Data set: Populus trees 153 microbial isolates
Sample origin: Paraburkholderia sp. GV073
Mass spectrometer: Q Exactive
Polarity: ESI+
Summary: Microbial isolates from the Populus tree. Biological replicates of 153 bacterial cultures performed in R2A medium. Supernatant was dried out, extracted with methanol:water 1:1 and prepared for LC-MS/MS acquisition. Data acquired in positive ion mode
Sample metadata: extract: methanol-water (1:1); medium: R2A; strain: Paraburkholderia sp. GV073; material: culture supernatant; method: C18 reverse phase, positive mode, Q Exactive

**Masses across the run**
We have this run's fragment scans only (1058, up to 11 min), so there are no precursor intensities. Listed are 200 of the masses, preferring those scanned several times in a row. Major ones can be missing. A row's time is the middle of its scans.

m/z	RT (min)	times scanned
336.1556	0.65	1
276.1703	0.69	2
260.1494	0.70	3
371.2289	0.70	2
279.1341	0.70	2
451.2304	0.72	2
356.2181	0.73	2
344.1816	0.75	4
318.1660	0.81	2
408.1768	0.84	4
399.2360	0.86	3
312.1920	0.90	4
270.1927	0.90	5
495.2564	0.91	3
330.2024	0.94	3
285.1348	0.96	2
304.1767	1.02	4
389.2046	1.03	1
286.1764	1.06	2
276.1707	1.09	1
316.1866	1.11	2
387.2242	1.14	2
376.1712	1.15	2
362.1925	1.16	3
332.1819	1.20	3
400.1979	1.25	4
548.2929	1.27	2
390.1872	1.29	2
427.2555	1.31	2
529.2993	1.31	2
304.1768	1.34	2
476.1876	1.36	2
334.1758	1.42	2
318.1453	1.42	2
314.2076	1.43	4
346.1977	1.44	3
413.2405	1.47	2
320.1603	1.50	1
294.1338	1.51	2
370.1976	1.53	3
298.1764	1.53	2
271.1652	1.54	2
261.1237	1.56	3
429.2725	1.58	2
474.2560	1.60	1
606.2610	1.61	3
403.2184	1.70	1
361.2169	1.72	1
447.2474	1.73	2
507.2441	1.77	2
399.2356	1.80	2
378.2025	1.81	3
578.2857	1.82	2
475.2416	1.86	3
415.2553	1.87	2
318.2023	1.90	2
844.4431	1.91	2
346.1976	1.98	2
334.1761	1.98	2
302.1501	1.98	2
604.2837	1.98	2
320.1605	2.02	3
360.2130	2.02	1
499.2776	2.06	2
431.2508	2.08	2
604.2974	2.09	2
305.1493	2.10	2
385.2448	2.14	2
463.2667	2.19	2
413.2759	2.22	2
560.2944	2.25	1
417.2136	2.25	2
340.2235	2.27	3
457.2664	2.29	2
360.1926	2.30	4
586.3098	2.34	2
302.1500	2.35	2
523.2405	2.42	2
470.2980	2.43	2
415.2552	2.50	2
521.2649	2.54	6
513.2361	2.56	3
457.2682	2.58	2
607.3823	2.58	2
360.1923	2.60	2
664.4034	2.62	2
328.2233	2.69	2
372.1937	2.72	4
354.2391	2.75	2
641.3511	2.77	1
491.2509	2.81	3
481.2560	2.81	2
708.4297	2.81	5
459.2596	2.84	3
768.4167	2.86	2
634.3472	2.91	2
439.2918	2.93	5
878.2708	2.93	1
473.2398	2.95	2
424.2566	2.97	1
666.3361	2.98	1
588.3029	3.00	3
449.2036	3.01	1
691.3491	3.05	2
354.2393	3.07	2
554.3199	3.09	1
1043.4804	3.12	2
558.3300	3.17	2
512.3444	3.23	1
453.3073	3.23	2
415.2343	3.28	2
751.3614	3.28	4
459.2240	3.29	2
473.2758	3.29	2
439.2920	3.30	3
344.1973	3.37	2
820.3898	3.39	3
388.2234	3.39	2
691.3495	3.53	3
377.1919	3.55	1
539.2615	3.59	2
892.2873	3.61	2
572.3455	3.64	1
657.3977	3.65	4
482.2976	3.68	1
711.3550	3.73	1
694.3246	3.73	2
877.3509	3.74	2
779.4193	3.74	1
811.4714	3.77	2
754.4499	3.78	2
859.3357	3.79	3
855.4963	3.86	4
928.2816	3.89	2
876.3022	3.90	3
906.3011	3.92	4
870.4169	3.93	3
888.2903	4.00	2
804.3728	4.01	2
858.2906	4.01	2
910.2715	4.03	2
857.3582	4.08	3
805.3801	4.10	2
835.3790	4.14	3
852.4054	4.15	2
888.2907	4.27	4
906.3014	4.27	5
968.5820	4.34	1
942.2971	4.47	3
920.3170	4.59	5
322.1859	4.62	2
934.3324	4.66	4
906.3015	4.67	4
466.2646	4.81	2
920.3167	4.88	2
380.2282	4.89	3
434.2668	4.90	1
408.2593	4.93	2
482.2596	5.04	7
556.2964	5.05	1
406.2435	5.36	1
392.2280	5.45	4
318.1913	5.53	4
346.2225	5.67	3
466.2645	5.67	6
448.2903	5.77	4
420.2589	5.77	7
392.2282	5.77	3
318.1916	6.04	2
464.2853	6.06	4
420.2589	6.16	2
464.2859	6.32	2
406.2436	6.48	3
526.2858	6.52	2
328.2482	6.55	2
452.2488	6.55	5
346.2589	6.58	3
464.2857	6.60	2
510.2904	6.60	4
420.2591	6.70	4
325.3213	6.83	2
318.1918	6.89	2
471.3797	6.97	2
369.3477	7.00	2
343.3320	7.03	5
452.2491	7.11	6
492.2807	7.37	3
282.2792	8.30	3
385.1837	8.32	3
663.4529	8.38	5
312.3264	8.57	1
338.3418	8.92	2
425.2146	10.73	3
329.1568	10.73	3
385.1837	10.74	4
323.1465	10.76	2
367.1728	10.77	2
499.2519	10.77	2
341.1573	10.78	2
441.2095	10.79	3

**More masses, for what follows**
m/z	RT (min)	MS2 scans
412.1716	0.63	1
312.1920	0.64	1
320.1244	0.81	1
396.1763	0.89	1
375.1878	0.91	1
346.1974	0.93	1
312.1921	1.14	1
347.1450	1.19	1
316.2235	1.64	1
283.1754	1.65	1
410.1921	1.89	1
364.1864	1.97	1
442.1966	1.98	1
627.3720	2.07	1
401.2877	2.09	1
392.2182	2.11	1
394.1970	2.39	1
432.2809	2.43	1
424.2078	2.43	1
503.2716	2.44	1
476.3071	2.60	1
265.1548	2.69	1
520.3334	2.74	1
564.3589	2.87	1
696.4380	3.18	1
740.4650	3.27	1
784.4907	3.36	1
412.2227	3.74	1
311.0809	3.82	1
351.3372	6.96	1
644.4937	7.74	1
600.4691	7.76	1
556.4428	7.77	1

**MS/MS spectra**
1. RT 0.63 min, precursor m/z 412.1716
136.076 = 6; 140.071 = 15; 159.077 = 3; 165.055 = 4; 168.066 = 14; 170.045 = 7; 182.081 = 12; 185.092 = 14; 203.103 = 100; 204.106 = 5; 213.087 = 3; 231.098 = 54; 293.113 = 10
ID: Tentatively Thr-Glu-Tyr, CC(O)C(N)C(=O)NC(CCC(=O)O)C(=O)NC(Cc1ccc(O)cc1)C(=O)O or a related isomer (C18H25N3O8, [M+H]+). Estimated probability 0.52.
Possible structures for C18H25N3O8 [M+H]+ (probability): 25% Thr-Glu-Tyr, CC(O)C(N)C(=O)NC(CCC(=O)O)C(=O)NC(Cc1ccc(O)cc1)C(=O)O | 75% none of these
Peak formulas, by exact mass: 293.113: C14H17N2O5+ | 231.098: C9H15N2O5+ | 203.103: C8H15N2O4+ | 185.092: C8H13N2O3+ | 182.081: C9H12NO3+ | 170.045: C7H8NO4+ | 168.066: C8H10NO3+ | 165.055: C9H9O3+ | 140.071: C7H10NO2+ | 136.076: C8H10NO+

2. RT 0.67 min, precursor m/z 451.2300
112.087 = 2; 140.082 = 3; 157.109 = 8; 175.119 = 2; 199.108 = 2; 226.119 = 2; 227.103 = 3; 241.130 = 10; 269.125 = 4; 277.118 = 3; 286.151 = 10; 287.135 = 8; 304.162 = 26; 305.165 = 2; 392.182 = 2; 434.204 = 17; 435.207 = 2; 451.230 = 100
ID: Tentatively Arg-Glu-Phe, NC(N)=NCCCC(N)C(=O)NC(CCC(=O)O)C(=O)NC(Cc1ccccc1)C(=O)O or a related isomer (C20H30N6O6, [M+H]+). Estimated probability 0.52.
Possible structures for C20H30N6O6 [M+H]+ (probability): 22% Arg-Glu-Phe, NC(N)=NCCCC(N)C(=O)NC(CCC(=O)O)C(=O)NC(Cc1ccccc1)C(=O)O | 78% none of these
Peak formulas, by exact mass: 451.230: C20H31N6O6+ (precursor) | 434.204: C20H28N5O6+ | 392.182: C19H26N3O6+ | 304.162: C11H22N5O5+ | 287.135: C11H19N4O5+ | 286.151: C11H20N5O4+ | 277.118: C14H17N2O4+ | 269.125: C11H17N4O4+ | 241.130: C10H17N4O3+ | 227.103: C10H15N2O4+ | 226.119: C10H16N3O3+ | 199.108: C9H15N2O3+ | 175.119: C6H15N4O2+ | 157.109: C6H13N4O+ | 140.082: C6H10N3O+ | 112.087: C5H10N3+

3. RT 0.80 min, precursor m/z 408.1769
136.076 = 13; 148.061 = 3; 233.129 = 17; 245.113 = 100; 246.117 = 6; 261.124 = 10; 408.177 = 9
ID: Likely Tyr-Pro-Glu, NC(Cc1ccc(O)cc1)C(=O)N1CCCC1C(=O)NC(CCC(=O)O)C(=O)O or a close isomer (C19H25N3O7, [M+H]+). Estimated probability 0.77. Likely class: Polypeptides.
Peak formulas, by exact mass: 408.177: C19H26N3O7+ (precursor) | 261.124: C14H17N2O3+ | 245.113: C10H17N2O5+ | 233.129: C13H17N2O2+ | 136.076: C8H10NO+

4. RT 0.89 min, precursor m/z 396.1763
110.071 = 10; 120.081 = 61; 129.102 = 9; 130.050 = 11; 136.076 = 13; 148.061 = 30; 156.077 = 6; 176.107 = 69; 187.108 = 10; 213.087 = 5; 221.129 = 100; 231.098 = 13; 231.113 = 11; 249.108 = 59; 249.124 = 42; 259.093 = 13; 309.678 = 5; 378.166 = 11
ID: Tentatively Phe-Thr-Glu, CC(O)C(NC(=O)C(N)Cc1ccccc1)C(=O)NC(CCC(=O)O)C(=O)O or a related isomer (C18H25N3O7, [M+H]+). Estimated probability 0.52.
Possible structures for C18H25N3O7 [M+H]+ (probability): 35% Phe-Thr-Glu, CC(O)C(NC(=O)C(N)Cc1ccccc1)C(=O)NC(CCC(=O)O)C(=O)O | 65% none of these
Peak formulas, by exact mass: 378.166: C18H24N3O6+ | 259.093: C10H15N2O6+ | 249.124: C13H17N2O3+ | 249.108: C9H17N2O6+ | 231.113: C13H15N2O2+ | 231.098: C9H15N2O5+ | 221.129: C12H17N2O2+ | 213.087: C9H13N2O4+ | 187.108: C8H15N2O3+ | 176.107: C11H14NO+ | 156.077: C6H10N3O2+ | 148.061: C5H10NO4+ | 136.076: C8H10NO+ | 130.050: C5H8NO3+ | 120.081: C8H10N+ | 110.071: C5H8N3+

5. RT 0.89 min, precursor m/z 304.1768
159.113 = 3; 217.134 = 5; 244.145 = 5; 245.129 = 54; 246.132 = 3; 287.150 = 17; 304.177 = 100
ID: Likely N=C(N)NCCCC1NC(=O)C(Cc2ccccc2)NC1=O or a close isomer (C15H21N5O2, [M+H]+). Estimated probability 0.74. Likely class: Carboxylic acids and derivatives.
Peak formulas, by exact mass: 304.177: C15H22N5O2+ (precursor) | 287.150: C15H19N4O2+ | 245.129: C14H17N2O2+ | 244.145: C14H18N3O+ | 217.134: C13H17N2O+ | 159.113: C7H15N2O2+

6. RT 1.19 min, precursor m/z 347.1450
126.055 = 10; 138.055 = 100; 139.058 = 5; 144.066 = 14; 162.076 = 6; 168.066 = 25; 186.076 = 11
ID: [M+H-H2O]+ of C14H24N2O9; best candidate, uncertain: (NAM)-A, CC(=O)NC1C(O)OC(CO)C(O)C1OC(C)C(=O)NC(C)C(=O)O. Estimated probability 0.50. Likely class: Organooxygen compounds.
Possible structures for C14H24N2O9 [M+H-H2O]+ (probability): 50% (NAM)-A, CC(=O)NC1C(O)OC(CO)C(O)C1OC(C)C(=O)NC(C)C(=O)O | 50% none of these
Peak formulas, by exact mass: 186.076: C8H12NO4+ | 168.066: C8H10NO3+ | 162.076: C6H12NO4+ | 144.066: C6H10NO3+ | 138.055: C7H8NO2+ | 126.055: C6H8NO2+

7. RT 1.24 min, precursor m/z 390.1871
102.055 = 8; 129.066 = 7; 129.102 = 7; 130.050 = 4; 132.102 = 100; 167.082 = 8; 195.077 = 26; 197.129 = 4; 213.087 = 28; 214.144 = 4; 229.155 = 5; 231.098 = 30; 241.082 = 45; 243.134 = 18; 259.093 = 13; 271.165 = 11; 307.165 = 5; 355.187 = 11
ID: Tentatively Glu-Ile-Glu, CCC(C)C(NC(=O)C(N)CCC(=O)O)C(=O)NC(CCC(=O)O)C(=O)O or a related isomer (C16H27N3O8, [M+H]+). Estimated probability 0.51.
Peak formulas, by exact mass: 271.165: C13H23N2O4+ | 259.093: C10H15N2O6+ | 243.134: C11H19N2O4+ | 241.082: C10H13N2O5+ | 231.098: C9H15N2O5+ | 229.155: C11H21N2O3+ | 214.144: C11H20NO3+ | 213.087: C9H13N2O4+ | 197.129: C10H17N2O2+ | 195.077: C9H11N2O3+ | 167.082: C8H11N2O2+ | 132.102: C6H14NO2+ | 130.050: C5H8NO3+ | 129.066: C5H9N2O2+ | 102.055: C4H8NO2+

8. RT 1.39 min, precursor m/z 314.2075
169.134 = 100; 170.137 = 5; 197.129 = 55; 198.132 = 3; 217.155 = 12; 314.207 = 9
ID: Likely Pro-Val-Val, CC(C)C(NC(=O)C(NC(=O)C1CCCN1)C(C)C)C(=O)O or a close isomer (C15H27N3O4, [M+H]+). Estimated probability 0.79. Likely class: Polypeptides.
Peak formulas, by exact mass: 314.207: C15H28N3O4+ (precursor) | 217.155: C10H21N2O3+ | 197.129: C10H17N2O2+ | 169.134: C9H17N2O+

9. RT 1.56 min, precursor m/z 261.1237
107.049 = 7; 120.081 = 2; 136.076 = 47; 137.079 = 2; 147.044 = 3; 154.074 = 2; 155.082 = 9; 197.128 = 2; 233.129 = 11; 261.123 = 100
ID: Tentative: cyclo(tyrosyl-prolyl) (C14H16N2O3, [M+H]+), O=C1C(Cc2ccc(O)cc2)N=C(O)C2CCCN12, or a close isomer. Belongs to Organic acids and derivatives / Carboxylic acids and derivatives.
Peak formulas, by exact mass: 261.123: C14H17N2O3+ (precursor) | 233.129: C13H17N2O2+ | 155.082: C7H11N2O2+ | 147.044: C9H7O2+ | 136.076: C8H10NO+ | 107.049: C7H7O+

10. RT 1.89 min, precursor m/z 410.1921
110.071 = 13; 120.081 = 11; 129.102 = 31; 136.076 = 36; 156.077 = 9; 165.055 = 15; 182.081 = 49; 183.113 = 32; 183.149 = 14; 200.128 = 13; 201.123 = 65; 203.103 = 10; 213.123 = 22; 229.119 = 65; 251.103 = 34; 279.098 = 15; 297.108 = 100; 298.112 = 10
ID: Tentatively Ile-Asp-Tyr, CCC(C)C(N)C(=O)NC(CC(=O)O)C(=O)NC(Cc1ccc(O)cc1)C(=O)O or a related isomer (C19H27N3O7, [M+H]+). Estimated probability 0.51. Likely class: Polypeptides.
Peak formulas, by exact mass: 297.108: C13H17N2O6+ | 279.098: C13H15N2O5+ | 251.103: C12H15N2O4+ | 229.119: C10H17N2O4+ | 213.123: C10H17N2O3+ | 203.103: C8H15N2O4+ | 201.123: C9H17N2O3+ | 200.128: C10H18NO3+ | 183.149: C10H19N2O+ | 183.113: C9H15N2O2+ | 182.081: C9H12NO3+ | 165.055: C9H9O3+ | 156.077: C6H10N3O2+ | 136.076: C8H10NO+ | 120.081: C8H10N+ | 110.071: C5H8N3+

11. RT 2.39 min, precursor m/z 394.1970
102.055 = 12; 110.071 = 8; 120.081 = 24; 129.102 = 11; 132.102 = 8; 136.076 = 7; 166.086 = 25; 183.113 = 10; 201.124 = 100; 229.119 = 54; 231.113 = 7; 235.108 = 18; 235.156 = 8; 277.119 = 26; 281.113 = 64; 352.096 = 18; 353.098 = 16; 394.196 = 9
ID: Likely Glu-Val-Phe, CC(C)C(NC(=O)C(N)CCC(=O)O)C(=O)NC(Cc1ccccc1)C(=O)O or a close isomer (C19H27N3O6, [M+H]+). Estimated probability 0.81.
Peak formulas, by exact mass: 394.196: C19H28N3O6+ (precursor) | 281.113: C13H17N2O5+ | 277.119: C14H17N2O4+ | 235.108: C12H15N2O3+ | 231.113: C13H15N2O2+ | 229.119: C10H17N2O4+ | 201.124: C9H17N2O3+ | 183.113: C9H15N2O2+ | 166.086: C9H12NO2+ | 136.076: C8H10NO+ | 132.102: C6H14NO2+ | 120.081: C8H10N+ | 110.071: C5H8N3+ | 102.055: C4H8NO2+

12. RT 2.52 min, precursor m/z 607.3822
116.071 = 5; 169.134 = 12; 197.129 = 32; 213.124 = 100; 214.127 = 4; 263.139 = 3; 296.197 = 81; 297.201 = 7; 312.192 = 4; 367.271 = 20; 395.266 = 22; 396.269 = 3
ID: Tentatively CC(C)C(NC(=O)C1CCCN1)C(=O)NC(C(=O)NC(C(=O)N1CCCC1C(=O)N1CCCC1C(=O)O)C(C)C)C(C)C or a related isomer (C30H50N6O7, [M+H]+). Estimated probability 0.65. Likely class: Polypeptides.
Peak formulas, by exact mass: 395.266: C20H35N4O4+ | 296.197: C15H26N3O3+ | 213.124: C10H17N2O3+ | 197.129: C10H17N2O2+ | 169.134: C9H17N2O+ | 116.071: C5H10NO2+

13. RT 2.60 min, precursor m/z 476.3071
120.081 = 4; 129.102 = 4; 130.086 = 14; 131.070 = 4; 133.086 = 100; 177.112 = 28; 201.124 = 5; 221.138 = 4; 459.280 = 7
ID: Likely decaethylene glycol, OCCOCCOCCOCCOCCOCCOCCOCCOCCOCCO or a close isomer (C20H42O11, [M+NH4]+). Estimated probability 0.81.
Possible structures for C20H42O11 [M+NH4]+ (probability): 37% decaethylene glycol, OCCOCCOCCOCCOCCOCCOCCOCCOCCOCCO | 63% none of these
Peak formulas, by exact mass: 459.280: C20H43O11+ | 221.138: C10H21O5+ | 177.112: C8H17O4+ | 133.086: C6H13O3+ | 131.070: C6H11O3+

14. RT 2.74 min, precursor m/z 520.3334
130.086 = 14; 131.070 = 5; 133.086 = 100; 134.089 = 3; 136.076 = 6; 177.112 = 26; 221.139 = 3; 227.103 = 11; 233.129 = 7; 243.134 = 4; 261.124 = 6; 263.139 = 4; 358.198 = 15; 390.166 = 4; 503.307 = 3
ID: Likely undecaethylene glycol, OCCOCCOCCOCCOCCOCCOCCOCCOCCOCCOCCO or a close isomer (C22H46O12, [M+NH4]+). Estimated probability 0.78. Likely class: Organooxygen compounds.
Possible structures for C22H46O12 [M+NH4]+ (probability): 39% undecaethylene glycol, OCCOCCOCCOCCOCCOCCOCCOCCOCCOCCOCCO | 61% none of these
Peak formulas, by exact mass: 177.112: C8H17O4+ | 133.086: C6H13O3+ | 131.070: C6H11O3+

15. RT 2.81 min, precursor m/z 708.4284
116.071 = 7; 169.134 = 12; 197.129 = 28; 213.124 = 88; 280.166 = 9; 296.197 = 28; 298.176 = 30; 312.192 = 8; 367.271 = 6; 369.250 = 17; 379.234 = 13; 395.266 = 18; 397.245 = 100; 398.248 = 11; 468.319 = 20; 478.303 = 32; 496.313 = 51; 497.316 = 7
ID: Likely CC(C)C(NC(=O)C(NC(=O)C1CCCN1C(=O)C(N)C(C)O)C(C)C)C(=O)NC(C(=O)N1CCCC1C(=O)N1CCCC1C(=O)O)C(C)C or a close isomer (C34H57N7O9, [M+H]+). Estimated probability 0.80. Likely class: Polypeptides.
Peak formulas, by exact mass: 496.313: C24H42N5O6+ | 369.250: C18H33N4O4+ | 367.271: C19H35N4O3+ | 312.192: C15H26N3O4+ | 298.176: C14H24N3O4+ | 296.197: C15H26N3O3+ | 280.166: C14H22N3O3+ | 213.124: C10H17N2O3+ | 197.129: C10H17N2O2+ | 169.134: C9H17N2O+ | 116.071: C5H10NO2+

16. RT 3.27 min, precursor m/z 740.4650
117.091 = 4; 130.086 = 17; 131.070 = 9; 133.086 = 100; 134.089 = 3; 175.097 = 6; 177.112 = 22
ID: Likely HO-PEG16-OH, OCCOCCOCCOCCOCCOCCOCCOCCOCCOCCOCCOCCOCCOCCOCCOCCO or a close isomer (C32H66O17, [M+NH4]+). Estimated probability 0.76. Likely class: Organooxygen compounds.
Possible structures for C32H66O17 [M+NH4]+ (probability): 48% HO-PEG16-OH, OCCOCCOCCOCCOCCOCCOCCOCCOCCOCCOCCOCCOCCOCCOCCOCCO | 3% CCOC(O)COCCOCCOCCOCCOCCOCCOCCOCCOCCOCCOCCOCCOCCOCCO | 49% none of these
Peak formulas, by exact mass: 177.112: C8H17O4+ | 175.097: C8H15O4+ | 133.086: C6H13O3+ | 131.070: C6H11O3+

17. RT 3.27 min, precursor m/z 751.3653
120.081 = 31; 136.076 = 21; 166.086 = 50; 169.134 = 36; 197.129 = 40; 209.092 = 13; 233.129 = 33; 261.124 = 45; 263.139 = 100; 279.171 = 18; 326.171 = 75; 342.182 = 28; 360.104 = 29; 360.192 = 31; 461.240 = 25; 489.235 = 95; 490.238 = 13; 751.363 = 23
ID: Likely CC(C)C(NC(=O)C1CCCN1C(=O)C(N)Cc1ccc(O)cc1)C(=O)NC(CCC(=O)O)C(=O)N1CCCC1C(=O)NC(Cc1ccccc1)C(=O)O or a close isomer (C38H50N6O10, [M+H]+). Estimated probability 0.73. Likely class: Carboxylic acids and derivatives. This scan alone may not settle the call.
Peak formulas, by exact mass: 751.363: C38H51N6O10+ (precursor) | 489.235: C24H33N4O7+ | 360.192: C19H26N3O4+ | 360.104: C13H18N3O9+ | 342.182: C19H24N3O3+ | 326.171: C15H24N3O5+ | 279.171: C15H23N2O3+ | 263.139: C14H19N2O3+ | 261.124: C14H17N2O3+ | 233.129: C13H17N2O2+ | 209.092: C10H13N2O3+ | 197.129: C10H17N2O2+ | 169.134: C9H17N2O+ | 166.086: C9H12NO2+ | 136.076: C8H10NO+ | 120.081: C8H10N+

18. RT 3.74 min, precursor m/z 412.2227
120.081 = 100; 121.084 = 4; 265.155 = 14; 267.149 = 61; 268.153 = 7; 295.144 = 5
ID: Likely Phe-Phe-Val, CC(C)C(NC(=O)C(Cc1ccccc1)NC(=O)C(N)Cc1ccccc1)C(=O)O or a close isomer (C23H29N3O4, [M+H]+). Estimated probability 0.73. Likely class: Carboxylic acids and derivatives.
Peak formulas, by exact mass: 295.144: C18H19N2O2+ | 267.149: C17H19N2O+ | 265.155: C14H21N2O3+ | 120.081: C8H10N+

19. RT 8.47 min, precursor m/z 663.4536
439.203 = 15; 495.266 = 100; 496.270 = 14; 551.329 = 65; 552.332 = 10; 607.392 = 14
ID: [M+H]+, C42H63O4P, c1cc(OP(=O)(Oc2ccc(C(C)(C)C)cc2C(C)(C)C)Oc2ccc(C(C)(C)C)cc2C(C)(C)C)c(C(C)(C)C)cc1C(C)(C)C, Tris(2,4-di-tert-butylphenyl)phosphate [level 2]. (Organic phosphoric acids and derivatives).
Peak formulas, by exact mass: 607.392: C38H56O4P+ | 551.329: C34H48O4P+ | 495.266: C30H40O4P+ | 439.203: C26H32O4P+

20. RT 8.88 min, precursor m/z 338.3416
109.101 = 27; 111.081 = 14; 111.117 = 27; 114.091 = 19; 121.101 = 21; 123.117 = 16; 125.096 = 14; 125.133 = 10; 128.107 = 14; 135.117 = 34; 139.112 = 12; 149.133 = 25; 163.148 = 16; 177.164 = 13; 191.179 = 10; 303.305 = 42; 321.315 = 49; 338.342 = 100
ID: [M+H]+ of C22H43NO. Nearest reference: FA 22:1 amide; the fit is partial. (fatty acid amide).
Peak formulas, by exact mass: 338.342: C22H44NO+ (precursor) | 321.315: C22H41O+ | 303.305: C22H39+ | 177.164: C13H21+ | 163.148: C12H19+ | 149.133: C11H17+ | 139.112: C9H15O+ | 135.117: C10H15+ | 128.107: C7H14NO+ | 125.133: C9H17+ | 123.117: C9H15+ | 121.101: C9H13+ | 114.091: C6H12NO+ | 111.117: C8H15+ | 109.101: C8H13+

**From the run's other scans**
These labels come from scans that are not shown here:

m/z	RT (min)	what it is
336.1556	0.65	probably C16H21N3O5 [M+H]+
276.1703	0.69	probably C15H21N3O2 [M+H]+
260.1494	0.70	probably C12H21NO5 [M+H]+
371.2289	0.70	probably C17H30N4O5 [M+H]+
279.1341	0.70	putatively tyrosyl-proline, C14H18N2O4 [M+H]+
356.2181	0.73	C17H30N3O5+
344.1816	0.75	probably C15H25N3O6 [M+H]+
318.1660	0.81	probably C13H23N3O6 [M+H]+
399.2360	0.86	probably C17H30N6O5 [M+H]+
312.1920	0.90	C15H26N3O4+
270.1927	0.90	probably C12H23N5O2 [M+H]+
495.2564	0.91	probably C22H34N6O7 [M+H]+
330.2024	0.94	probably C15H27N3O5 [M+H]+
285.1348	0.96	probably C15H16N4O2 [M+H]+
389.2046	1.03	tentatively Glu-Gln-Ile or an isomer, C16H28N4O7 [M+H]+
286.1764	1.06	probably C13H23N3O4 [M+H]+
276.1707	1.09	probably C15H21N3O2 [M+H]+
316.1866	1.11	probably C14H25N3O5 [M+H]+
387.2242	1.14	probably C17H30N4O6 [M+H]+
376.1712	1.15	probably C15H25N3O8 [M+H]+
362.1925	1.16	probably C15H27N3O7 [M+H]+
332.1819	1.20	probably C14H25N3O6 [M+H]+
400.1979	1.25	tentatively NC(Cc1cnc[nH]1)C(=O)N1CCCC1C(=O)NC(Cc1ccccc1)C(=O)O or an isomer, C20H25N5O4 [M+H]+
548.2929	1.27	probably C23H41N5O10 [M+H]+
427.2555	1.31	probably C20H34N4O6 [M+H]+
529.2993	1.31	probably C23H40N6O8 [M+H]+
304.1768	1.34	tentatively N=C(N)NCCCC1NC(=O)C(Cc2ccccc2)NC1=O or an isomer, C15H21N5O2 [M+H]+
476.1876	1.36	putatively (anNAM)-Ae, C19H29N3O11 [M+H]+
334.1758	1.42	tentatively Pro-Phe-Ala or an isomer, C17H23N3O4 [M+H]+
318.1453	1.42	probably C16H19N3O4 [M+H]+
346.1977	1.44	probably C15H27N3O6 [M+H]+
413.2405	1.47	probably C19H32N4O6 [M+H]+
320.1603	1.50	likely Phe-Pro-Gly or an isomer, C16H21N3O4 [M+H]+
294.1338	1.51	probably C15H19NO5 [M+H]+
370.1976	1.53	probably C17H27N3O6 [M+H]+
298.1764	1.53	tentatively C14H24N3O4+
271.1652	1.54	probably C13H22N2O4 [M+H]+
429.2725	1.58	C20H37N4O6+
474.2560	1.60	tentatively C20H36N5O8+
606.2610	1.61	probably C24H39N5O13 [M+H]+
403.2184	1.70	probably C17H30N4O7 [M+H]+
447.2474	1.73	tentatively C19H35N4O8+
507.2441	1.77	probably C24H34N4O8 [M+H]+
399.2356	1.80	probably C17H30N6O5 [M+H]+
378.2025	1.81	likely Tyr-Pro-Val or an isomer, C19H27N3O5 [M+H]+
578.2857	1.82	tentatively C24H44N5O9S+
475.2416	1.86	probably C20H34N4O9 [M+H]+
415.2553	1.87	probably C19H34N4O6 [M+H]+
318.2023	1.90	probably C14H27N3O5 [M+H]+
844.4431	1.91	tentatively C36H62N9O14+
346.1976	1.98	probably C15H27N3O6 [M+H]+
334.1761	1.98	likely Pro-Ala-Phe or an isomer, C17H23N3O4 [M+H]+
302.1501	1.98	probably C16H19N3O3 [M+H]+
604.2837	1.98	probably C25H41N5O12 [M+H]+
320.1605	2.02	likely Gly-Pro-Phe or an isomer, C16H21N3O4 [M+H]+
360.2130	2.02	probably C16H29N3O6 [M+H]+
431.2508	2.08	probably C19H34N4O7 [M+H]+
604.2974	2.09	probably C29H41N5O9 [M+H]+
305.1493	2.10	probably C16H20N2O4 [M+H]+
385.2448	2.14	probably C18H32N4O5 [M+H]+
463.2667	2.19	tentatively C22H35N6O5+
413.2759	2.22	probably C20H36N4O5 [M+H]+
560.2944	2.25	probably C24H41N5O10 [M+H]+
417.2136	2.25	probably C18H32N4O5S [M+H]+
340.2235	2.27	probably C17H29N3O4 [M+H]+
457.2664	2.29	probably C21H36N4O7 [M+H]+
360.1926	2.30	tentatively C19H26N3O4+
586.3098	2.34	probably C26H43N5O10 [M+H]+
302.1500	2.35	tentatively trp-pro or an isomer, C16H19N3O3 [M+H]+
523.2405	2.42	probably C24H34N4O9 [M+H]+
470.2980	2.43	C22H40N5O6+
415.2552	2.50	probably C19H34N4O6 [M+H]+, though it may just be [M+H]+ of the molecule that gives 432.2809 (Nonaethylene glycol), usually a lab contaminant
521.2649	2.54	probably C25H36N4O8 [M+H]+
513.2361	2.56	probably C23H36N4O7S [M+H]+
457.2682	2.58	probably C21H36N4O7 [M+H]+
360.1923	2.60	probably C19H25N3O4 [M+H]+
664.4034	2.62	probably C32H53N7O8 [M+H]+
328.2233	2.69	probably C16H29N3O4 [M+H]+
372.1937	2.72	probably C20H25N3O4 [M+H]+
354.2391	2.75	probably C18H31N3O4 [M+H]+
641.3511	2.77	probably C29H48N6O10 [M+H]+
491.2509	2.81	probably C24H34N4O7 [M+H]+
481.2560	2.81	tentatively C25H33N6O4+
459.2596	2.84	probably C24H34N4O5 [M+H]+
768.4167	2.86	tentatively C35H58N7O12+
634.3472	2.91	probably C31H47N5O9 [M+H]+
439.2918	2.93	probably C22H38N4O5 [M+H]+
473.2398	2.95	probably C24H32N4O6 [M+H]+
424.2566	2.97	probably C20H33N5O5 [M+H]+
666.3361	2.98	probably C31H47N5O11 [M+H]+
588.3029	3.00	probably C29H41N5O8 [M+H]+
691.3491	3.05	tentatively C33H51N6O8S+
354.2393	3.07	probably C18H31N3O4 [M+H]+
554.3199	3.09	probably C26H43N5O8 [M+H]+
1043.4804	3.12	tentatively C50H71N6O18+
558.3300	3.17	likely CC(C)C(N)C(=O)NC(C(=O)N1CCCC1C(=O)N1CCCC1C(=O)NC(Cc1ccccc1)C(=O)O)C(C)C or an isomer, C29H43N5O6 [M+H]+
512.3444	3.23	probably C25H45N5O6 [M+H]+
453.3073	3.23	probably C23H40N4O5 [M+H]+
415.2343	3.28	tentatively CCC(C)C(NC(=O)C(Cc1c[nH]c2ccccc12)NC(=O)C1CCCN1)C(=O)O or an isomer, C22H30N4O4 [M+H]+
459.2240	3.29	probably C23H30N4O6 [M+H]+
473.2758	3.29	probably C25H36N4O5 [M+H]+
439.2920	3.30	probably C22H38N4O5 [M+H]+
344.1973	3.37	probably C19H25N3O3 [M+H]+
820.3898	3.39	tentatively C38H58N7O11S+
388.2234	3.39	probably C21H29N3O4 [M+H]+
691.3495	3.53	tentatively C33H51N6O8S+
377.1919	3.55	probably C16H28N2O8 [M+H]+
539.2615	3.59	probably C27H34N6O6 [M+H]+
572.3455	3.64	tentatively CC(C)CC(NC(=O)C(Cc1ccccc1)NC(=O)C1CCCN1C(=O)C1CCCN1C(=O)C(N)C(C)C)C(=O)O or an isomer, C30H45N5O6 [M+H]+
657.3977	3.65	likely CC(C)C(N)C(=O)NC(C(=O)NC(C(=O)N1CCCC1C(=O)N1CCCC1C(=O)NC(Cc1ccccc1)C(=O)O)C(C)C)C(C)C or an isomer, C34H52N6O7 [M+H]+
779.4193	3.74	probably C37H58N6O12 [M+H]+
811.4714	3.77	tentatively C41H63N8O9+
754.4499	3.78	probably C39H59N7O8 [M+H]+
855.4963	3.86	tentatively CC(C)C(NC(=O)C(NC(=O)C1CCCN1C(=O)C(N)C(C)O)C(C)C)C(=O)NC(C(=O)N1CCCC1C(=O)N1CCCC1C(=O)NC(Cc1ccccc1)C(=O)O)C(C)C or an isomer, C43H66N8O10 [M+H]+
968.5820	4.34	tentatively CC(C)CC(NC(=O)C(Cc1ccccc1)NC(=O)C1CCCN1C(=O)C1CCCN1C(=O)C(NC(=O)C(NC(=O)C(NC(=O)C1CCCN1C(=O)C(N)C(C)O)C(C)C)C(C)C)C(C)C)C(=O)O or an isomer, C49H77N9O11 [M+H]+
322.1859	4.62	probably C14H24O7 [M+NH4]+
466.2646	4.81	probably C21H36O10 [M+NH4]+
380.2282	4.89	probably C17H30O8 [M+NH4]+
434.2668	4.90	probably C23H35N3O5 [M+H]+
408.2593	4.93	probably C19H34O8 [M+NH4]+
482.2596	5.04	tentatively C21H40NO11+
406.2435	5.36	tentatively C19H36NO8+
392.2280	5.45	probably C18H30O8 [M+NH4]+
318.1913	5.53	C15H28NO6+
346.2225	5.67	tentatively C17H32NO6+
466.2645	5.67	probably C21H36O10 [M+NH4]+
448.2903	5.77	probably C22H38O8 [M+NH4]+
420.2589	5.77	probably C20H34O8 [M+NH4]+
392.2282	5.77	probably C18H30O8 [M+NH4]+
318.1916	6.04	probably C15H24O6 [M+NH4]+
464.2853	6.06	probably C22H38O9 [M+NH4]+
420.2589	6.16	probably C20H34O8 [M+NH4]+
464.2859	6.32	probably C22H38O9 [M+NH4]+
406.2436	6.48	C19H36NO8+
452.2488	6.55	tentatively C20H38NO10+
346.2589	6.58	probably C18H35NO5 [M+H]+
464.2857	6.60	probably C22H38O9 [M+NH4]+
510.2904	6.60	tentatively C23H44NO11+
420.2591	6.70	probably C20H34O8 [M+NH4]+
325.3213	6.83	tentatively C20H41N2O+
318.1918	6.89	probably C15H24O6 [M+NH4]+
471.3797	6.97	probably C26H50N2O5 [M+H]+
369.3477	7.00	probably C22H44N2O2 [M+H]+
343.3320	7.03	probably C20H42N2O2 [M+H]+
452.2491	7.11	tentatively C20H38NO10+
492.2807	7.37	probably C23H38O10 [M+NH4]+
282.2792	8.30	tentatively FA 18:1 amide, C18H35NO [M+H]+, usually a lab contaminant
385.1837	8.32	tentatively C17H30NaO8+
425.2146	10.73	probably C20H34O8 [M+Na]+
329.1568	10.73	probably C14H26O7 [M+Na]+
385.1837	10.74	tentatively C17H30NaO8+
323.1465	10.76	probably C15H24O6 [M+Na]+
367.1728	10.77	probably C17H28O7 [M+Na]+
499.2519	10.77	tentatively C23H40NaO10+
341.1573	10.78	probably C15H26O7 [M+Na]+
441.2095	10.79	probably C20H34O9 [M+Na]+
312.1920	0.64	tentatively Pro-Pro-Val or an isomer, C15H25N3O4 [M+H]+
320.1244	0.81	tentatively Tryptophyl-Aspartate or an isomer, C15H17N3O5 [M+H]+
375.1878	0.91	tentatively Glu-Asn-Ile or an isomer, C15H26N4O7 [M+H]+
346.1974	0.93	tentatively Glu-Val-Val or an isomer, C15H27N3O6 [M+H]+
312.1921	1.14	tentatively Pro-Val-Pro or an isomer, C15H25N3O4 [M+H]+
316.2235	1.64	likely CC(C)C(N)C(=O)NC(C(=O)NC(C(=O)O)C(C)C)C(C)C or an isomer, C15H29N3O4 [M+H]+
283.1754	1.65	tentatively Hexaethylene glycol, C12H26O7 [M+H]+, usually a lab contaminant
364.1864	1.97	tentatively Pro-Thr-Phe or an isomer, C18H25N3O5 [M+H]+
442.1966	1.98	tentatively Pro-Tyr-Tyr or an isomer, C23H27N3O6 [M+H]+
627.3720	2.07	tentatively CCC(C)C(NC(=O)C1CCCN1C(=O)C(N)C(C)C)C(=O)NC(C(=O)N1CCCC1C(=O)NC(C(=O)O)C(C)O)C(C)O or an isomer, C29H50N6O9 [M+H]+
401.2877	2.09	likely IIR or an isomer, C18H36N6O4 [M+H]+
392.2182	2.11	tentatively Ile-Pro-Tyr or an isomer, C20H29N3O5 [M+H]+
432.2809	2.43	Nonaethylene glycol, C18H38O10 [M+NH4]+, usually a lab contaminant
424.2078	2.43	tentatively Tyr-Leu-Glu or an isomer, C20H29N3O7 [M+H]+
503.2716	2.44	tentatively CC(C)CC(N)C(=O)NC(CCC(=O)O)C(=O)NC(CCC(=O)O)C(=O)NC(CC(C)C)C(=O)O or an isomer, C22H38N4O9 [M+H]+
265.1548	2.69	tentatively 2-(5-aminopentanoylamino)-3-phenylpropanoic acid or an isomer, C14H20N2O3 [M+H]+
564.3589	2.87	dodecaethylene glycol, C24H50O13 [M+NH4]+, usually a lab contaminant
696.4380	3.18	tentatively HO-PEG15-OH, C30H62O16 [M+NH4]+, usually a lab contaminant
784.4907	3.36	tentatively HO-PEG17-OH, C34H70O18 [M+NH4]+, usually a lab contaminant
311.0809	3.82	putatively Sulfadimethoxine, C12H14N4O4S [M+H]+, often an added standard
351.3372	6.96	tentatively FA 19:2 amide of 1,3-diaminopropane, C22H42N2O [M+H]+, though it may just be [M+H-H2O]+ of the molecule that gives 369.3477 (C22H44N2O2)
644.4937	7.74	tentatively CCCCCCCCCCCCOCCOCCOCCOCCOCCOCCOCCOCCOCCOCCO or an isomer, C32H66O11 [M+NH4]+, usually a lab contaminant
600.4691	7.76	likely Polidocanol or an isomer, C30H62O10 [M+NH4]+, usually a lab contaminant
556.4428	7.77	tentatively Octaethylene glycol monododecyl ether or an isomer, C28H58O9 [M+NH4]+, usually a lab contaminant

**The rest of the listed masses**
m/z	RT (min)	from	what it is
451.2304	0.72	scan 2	tentatively Arg-Glu-Phe or an isomer, C20H30N6O6 [M+H]+
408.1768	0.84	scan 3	likely Tyr-Pro-Glu or an isomer, C19H25N3O7 [M+H]+
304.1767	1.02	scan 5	likely N=C(N)NCCCC1NC(=O)C(Cc2ccccc2)NC1=O or an isomer, C15H21N5O2 [M+H]+
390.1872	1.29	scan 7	tentatively Glu-Ile-Glu or an isomer, C16H27N3O8 [M+H]+
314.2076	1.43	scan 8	likely Pro-Val-Val or an isomer, C15H27N3O4 [M+H]+
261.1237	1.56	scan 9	tentatively cyclo(tyrosyl-prolyl) or an isomer, C14H16N2O3 [M+H]+
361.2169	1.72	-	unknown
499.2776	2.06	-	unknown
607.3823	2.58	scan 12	tentatively CC(C)C(NC(=O)C1CCCN1)C(=O)NC(C(=O)NC(C(=O)N1CCCC1C(=O)N1CCCC1C(=O)O)C(C)C)C(C)C or an isomer, C30H50N6O7 [M+H]+
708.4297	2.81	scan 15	likely CC(C)C(NC(=O)C(NC(=O)C1CCCN1C(=O)C(N)C(C)O)C(C)C)C(=O)NC(C(=O)N1CCCC1C(=O)N1CCCC1C(=O)O)C(C)C or an isomer, C34H57N7O9 [M+H]+
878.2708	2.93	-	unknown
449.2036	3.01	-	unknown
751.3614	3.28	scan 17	likely CC(C)C(NC(=O)C1CCCN1C(=O)C(N)Cc1ccc(O)cc1)C(=O)NC(CCC(=O)O)C(=O)N1CCCC1C(=O)NC(Cc1ccccc1)C(=O)O or an isomer, C38H50N6O10 [M+H]+
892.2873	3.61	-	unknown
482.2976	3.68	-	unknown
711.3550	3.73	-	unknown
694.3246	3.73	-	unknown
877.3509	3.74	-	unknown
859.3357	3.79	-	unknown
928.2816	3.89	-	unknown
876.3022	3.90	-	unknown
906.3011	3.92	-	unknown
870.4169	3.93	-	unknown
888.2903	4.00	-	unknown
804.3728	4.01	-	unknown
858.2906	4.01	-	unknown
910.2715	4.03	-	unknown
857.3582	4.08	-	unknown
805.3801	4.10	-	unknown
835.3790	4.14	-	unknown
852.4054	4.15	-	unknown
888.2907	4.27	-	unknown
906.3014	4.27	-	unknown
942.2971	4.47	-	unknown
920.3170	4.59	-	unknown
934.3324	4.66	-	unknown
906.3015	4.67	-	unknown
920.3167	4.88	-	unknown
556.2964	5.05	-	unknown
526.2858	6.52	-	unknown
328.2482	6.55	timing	probably [M+H-H2O]+ of the molecule that gives 346.2589 (C18H35NO5)
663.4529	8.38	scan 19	putatively Tris(2,4-di-tert-butylphenyl)phosphate, C42H63O4P [M+H]+, usually a lab contaminant
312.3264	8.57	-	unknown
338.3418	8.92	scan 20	tentatively FA 22:1 amide or an isomer, C22H43NO [M+H]+, usually a lab contaminant
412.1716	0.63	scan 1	tentatively Thr-Glu-Tyr or an isomer, C18H25N3O8 [M+H]+
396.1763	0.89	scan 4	tentatively Phe-Thr-Glu or an isomer, C18H25N3O7 [M+H]+
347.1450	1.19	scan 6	tentatively (NAM)-A, C14H24N2O9 [M+H-H2O]+
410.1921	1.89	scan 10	tentatively Ile-Asp-Tyr or an isomer, C19H27N3O7 [M+H]+
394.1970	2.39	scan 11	likely Glu-Val-Phe or an isomer, C19H27N3O6 [M+H]+
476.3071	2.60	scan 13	likely decaethylene glycol or an isomer, C20H42O11 [M+NH4]+, usually a lab contaminant
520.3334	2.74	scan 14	likely undecaethylene glycol or an isomer, C22H46O12 [M+NH4]+, usually a lab contaminant
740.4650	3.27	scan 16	likely HO-PEG16-OH or an isomer, C32H66O17 [M+NH4]+, usually a lab contaminant
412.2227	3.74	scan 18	likely Phe-Phe-Val or an isomer, C23H29N3O4 [M+H]+

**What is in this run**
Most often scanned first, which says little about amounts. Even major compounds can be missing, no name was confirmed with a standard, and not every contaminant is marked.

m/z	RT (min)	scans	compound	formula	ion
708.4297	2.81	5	likely CC(C)C(NC(=O)C(NC(=O)C1CCCN1C(=O)C(N)C(C)O)C(C)C)C(=O)NC(C(=O)N1CCCC1C(=O)N1CCCC1C(=O)O)C(C)C or an isomer	C34H57N7O9	[M+H]+
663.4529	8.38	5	putatively Tris(2,4-di-tert-butylphenyl)phosphate, usually a lab contaminant	C42H63O4P	[M+H]+
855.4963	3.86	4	tentatively CC(C)C(NC(=O)C(NC(=O)C1CCCN1C(=O)C(N)C(C)O)C(C)C)C(=O)NC(C(=O)N1CCCC1C(=O)N1CCCC1C(=O)NC(Cc1ccccc1)C(=O)O)C(C)C or an isomer	C43H66N8O10	[M+H]+
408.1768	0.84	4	likely Tyr-Pro-Glu or an isomer	C19H25N3O7	[M+H]+
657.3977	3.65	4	likely CC(C)C(N)C(=O)NC(C(=O)NC(C(=O)N1CCCC1C(=O)N1CCCC1C(=O)NC(Cc1ccccc1)C(=O)O)C(C)C)C(C)C or an isomer	C34H52N6O7	[M+H]+
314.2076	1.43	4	likely Pro-Val-Val or an isomer	C15H27N3O4	[M+H]+
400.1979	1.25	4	tentatively NC(Cc1cnc[nH]1)C(=O)N1CCCC1C(=O)NC(Cc1ccccc1)C(=O)O or an isomer	C20H25N5O4	[M+H]+
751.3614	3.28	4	likely CC(C)C(NC(=O)C1CCCN1C(=O)C(N)Cc1ccc(O)cc1)C(=O)NC(CCC(=O)O)C(=O)N1CCCC1C(=O)NC(Cc1ccccc1)C(=O)O or an isomer	C38H50N6O10	[M+H]+
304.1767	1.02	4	likely N=C(N)NCCCC1NC(=O)C(Cc2ccccc2)NC1=O or an isomer	C15H21N5O2	[M+H]+
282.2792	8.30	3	tentatively FA 18:1 amide, usually a lab contaminant	C18H35NO	[M+H]+
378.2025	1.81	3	likely Tyr-Pro-Val or an isomer	C19H27N3O5	[M+H]+
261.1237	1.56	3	tentatively cyclo(tyrosyl-prolyl) or an isomer	C14H16N2O3	[M+H]+
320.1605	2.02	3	likely Gly-Pro-Phe or an isomer	C16H21N3O4	[M+H]+
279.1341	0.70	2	putatively tyrosyl-proline	C14H18N2O4	[M+H]+
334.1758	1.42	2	tentatively Pro-Phe-Ala or an isomer	C17H23N3O4	[M+H]+
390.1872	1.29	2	tentatively Glu-Ile-Glu or an isomer	C16H27N3O8	[M+H]+
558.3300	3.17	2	likely CC(C)C(N)C(=O)NC(C(=O)N1CCCC1C(=O)N1CCCC1C(=O)NC(Cc1ccccc1)C(=O)O)C(C)C or an isomer	C29H43N5O6	[M+H]+
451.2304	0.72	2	tentatively Arg-Glu-Phe or an isomer	C20H30N6O6	[M+H]+
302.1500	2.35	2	tentatively trp-pro or an isomer	C16H19N3O3	[M+H]+
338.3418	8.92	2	tentatively FA 22:1 amide or an isomer, usually a lab contaminant	C22H43NO	[M+H]+
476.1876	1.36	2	putatively (anNAM)-Ae	C19H29N3O11	[M+H]+
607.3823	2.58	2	tentatively CC(C)C(NC(=O)C1CCCN1)C(=O)NC(C(=O)NC(C(=O)N1CCCC1C(=O)N1CCCC1C(=O)O)C(C)C)C(C)C or an isomer	C30H50N6O7	[M+H]+
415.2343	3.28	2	tentatively CCC(C)C(NC(=O)C(Cc1c[nH]c2ccccc12)NC(=O)C1CCCN1)C(=O)O or an isomer	C22H30N4O4	[M+H]+
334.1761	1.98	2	likely Pro-Ala-Phe or an isomer	C17H23N3O4	[M+H]+
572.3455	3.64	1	tentatively CC(C)CC(NC(=O)C(Cc1ccccc1)NC(=O)C1CCCN1C(=O)C1CCCN1C(=O)C(N)C(C)C)C(=O)O or an isomer	C30H45N5O6	[M+H]+
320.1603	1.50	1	likely Phe-Pro-Gly or an isomer	C16H21N3O4	[M+H]+
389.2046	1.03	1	tentatively Glu-Gln-Ile or an isomer	C16H28N4O7	[M+H]+
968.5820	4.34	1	tentatively CC(C)CC(NC(=O)C(Cc1ccccc1)NC(=O)C1CCCN1C(=O)C1CCCN1C(=O)C(NC(=O)C(NC(=O)C(NC(=O)C1CCCN1C(=O)C(N)C(C)O)C(C)C)C(C)C)C(C)C)C(=O)O or an isomer	C49H77N9O11	[M+H]+
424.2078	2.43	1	tentatively Tyr-Leu-Glu or an isomer	C20H29N3O7	[M+H]+
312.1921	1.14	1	tentatively Pro-Val-Pro or an isomer	C15H25N3O4	[M+H]+
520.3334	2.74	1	likely undecaethylene glycol or an isomer, usually a lab contaminant	C22H46O12	[M+NH4]+
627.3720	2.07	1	tentatively CCC(C)C(NC(=O)C1CCCN1C(=O)C(N)C(C)C)C(=O)NC(C(=O)N1CCCC1C(=O)NC(C(=O)O)C(C)O)C(C)O or an isomer	C29H50N6O9	[M+H]+
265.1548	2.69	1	tentatively 2-(5-aminopentanoylamino)-3-phenylpropanoic acid or an isomer	C14H20N2O3	[M+H]+
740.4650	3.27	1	likely HO-PEG16-OH or an isomer, usually a lab contaminant	C32H66O17	[M+NH4]+
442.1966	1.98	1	tentatively Pro-Tyr-Tyr or an isomer	C23H27N3O6	[M+H]+
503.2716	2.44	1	tentatively CC(C)CC(N)C(=O)NC(CCC(=O)O)C(=O)NC(CCC(=O)O)C(=O)NC(CC(C)C)C(=O)O or an isomer	C22H38N4O9	[M+H]+
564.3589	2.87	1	dodecaethylene glycol, usually a lab contaminant	C24H50O13	[M+NH4]+
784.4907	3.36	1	tentatively HO-PEG17-OH, usually a lab contaminant	C34H70O18	[M+NH4]+
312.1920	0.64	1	tentatively Pro-Pro-Val or an isomer	C15H25N3O4	[M+H]+
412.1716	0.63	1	tentatively Thr-Glu-Tyr or an isomer	C18H25N3O8	[M+H]+
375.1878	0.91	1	tentatively Glu-Asn-Ile or an isomer	C15H26N4O7	[M+H]+
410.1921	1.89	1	tentatively Ile-Asp-Tyr or an isomer	C19H27N3O7	[M+H]+
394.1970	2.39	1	likely Glu-Val-Phe or an isomer	C19H27N3O6	[M+H]+
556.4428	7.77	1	tentatively Octaethylene glycol monododecyl ether or an isomer, usually a lab contaminant	C28H58O9	[M+NH4]+
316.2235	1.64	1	likely CC(C)C(N)C(=O)NC(C(=O)NC(C(=O)O)C(C)C)C(C)C or an isomer	C15H29N3O4	[M+H]+
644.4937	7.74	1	tentatively CCCCCCCCCCCCOCCOCCOCCOCCOCCOCCOCCOCCOCCOCCO or an isomer, usually a lab contaminant	C32H66O11	[M+NH4]+
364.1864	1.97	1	tentatively Pro-Thr-Phe or an isomer	C18H25N3O5	[M+H]+
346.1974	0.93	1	tentatively Glu-Val-Val or an isomer	C15H27N3O6	[M+H]+
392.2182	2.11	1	tentatively Ile-Pro-Tyr or an isomer	C20H29N3O5	[M+H]+
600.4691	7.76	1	likely Polidocanol or an isomer, usually a lab contaminant	C30H62O10	[M+NH4]+
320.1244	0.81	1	tentatively Tryptophyl-Aspartate or an isomer	C15H17N3O5	[M+H]+
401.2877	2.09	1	likely IIR or an isomer	C18H36N6O4	[M+H]+
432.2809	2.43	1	Nonaethylene glycol, usually a lab contaminant	C18H38O10	[M+NH4]+
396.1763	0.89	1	tentatively Phe-Thr-Glu or an isomer	C18H25N3O7	[M+H]+
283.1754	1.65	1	tentatively Hexaethylene glycol, usually a lab contaminant	C12H26O7	[M+H]+
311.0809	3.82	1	putatively Sulfadimethoxine, often an added standard	C12H14N4O4S	[M+H]+
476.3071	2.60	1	likely decaethylene glycol or an isomer, usually a lab contaminant	C20H42O11	[M+NH4]+
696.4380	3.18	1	tentatively HO-PEG15-OH, usually a lab contaminant	C30H62O16	[M+NH4]+
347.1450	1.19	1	tentatively (NAM)-A	C14H24N2O9	[M+H-H2O]+
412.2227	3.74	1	likely Phe-Phe-Val or an isomer	C23H29N3O4	[M+H]+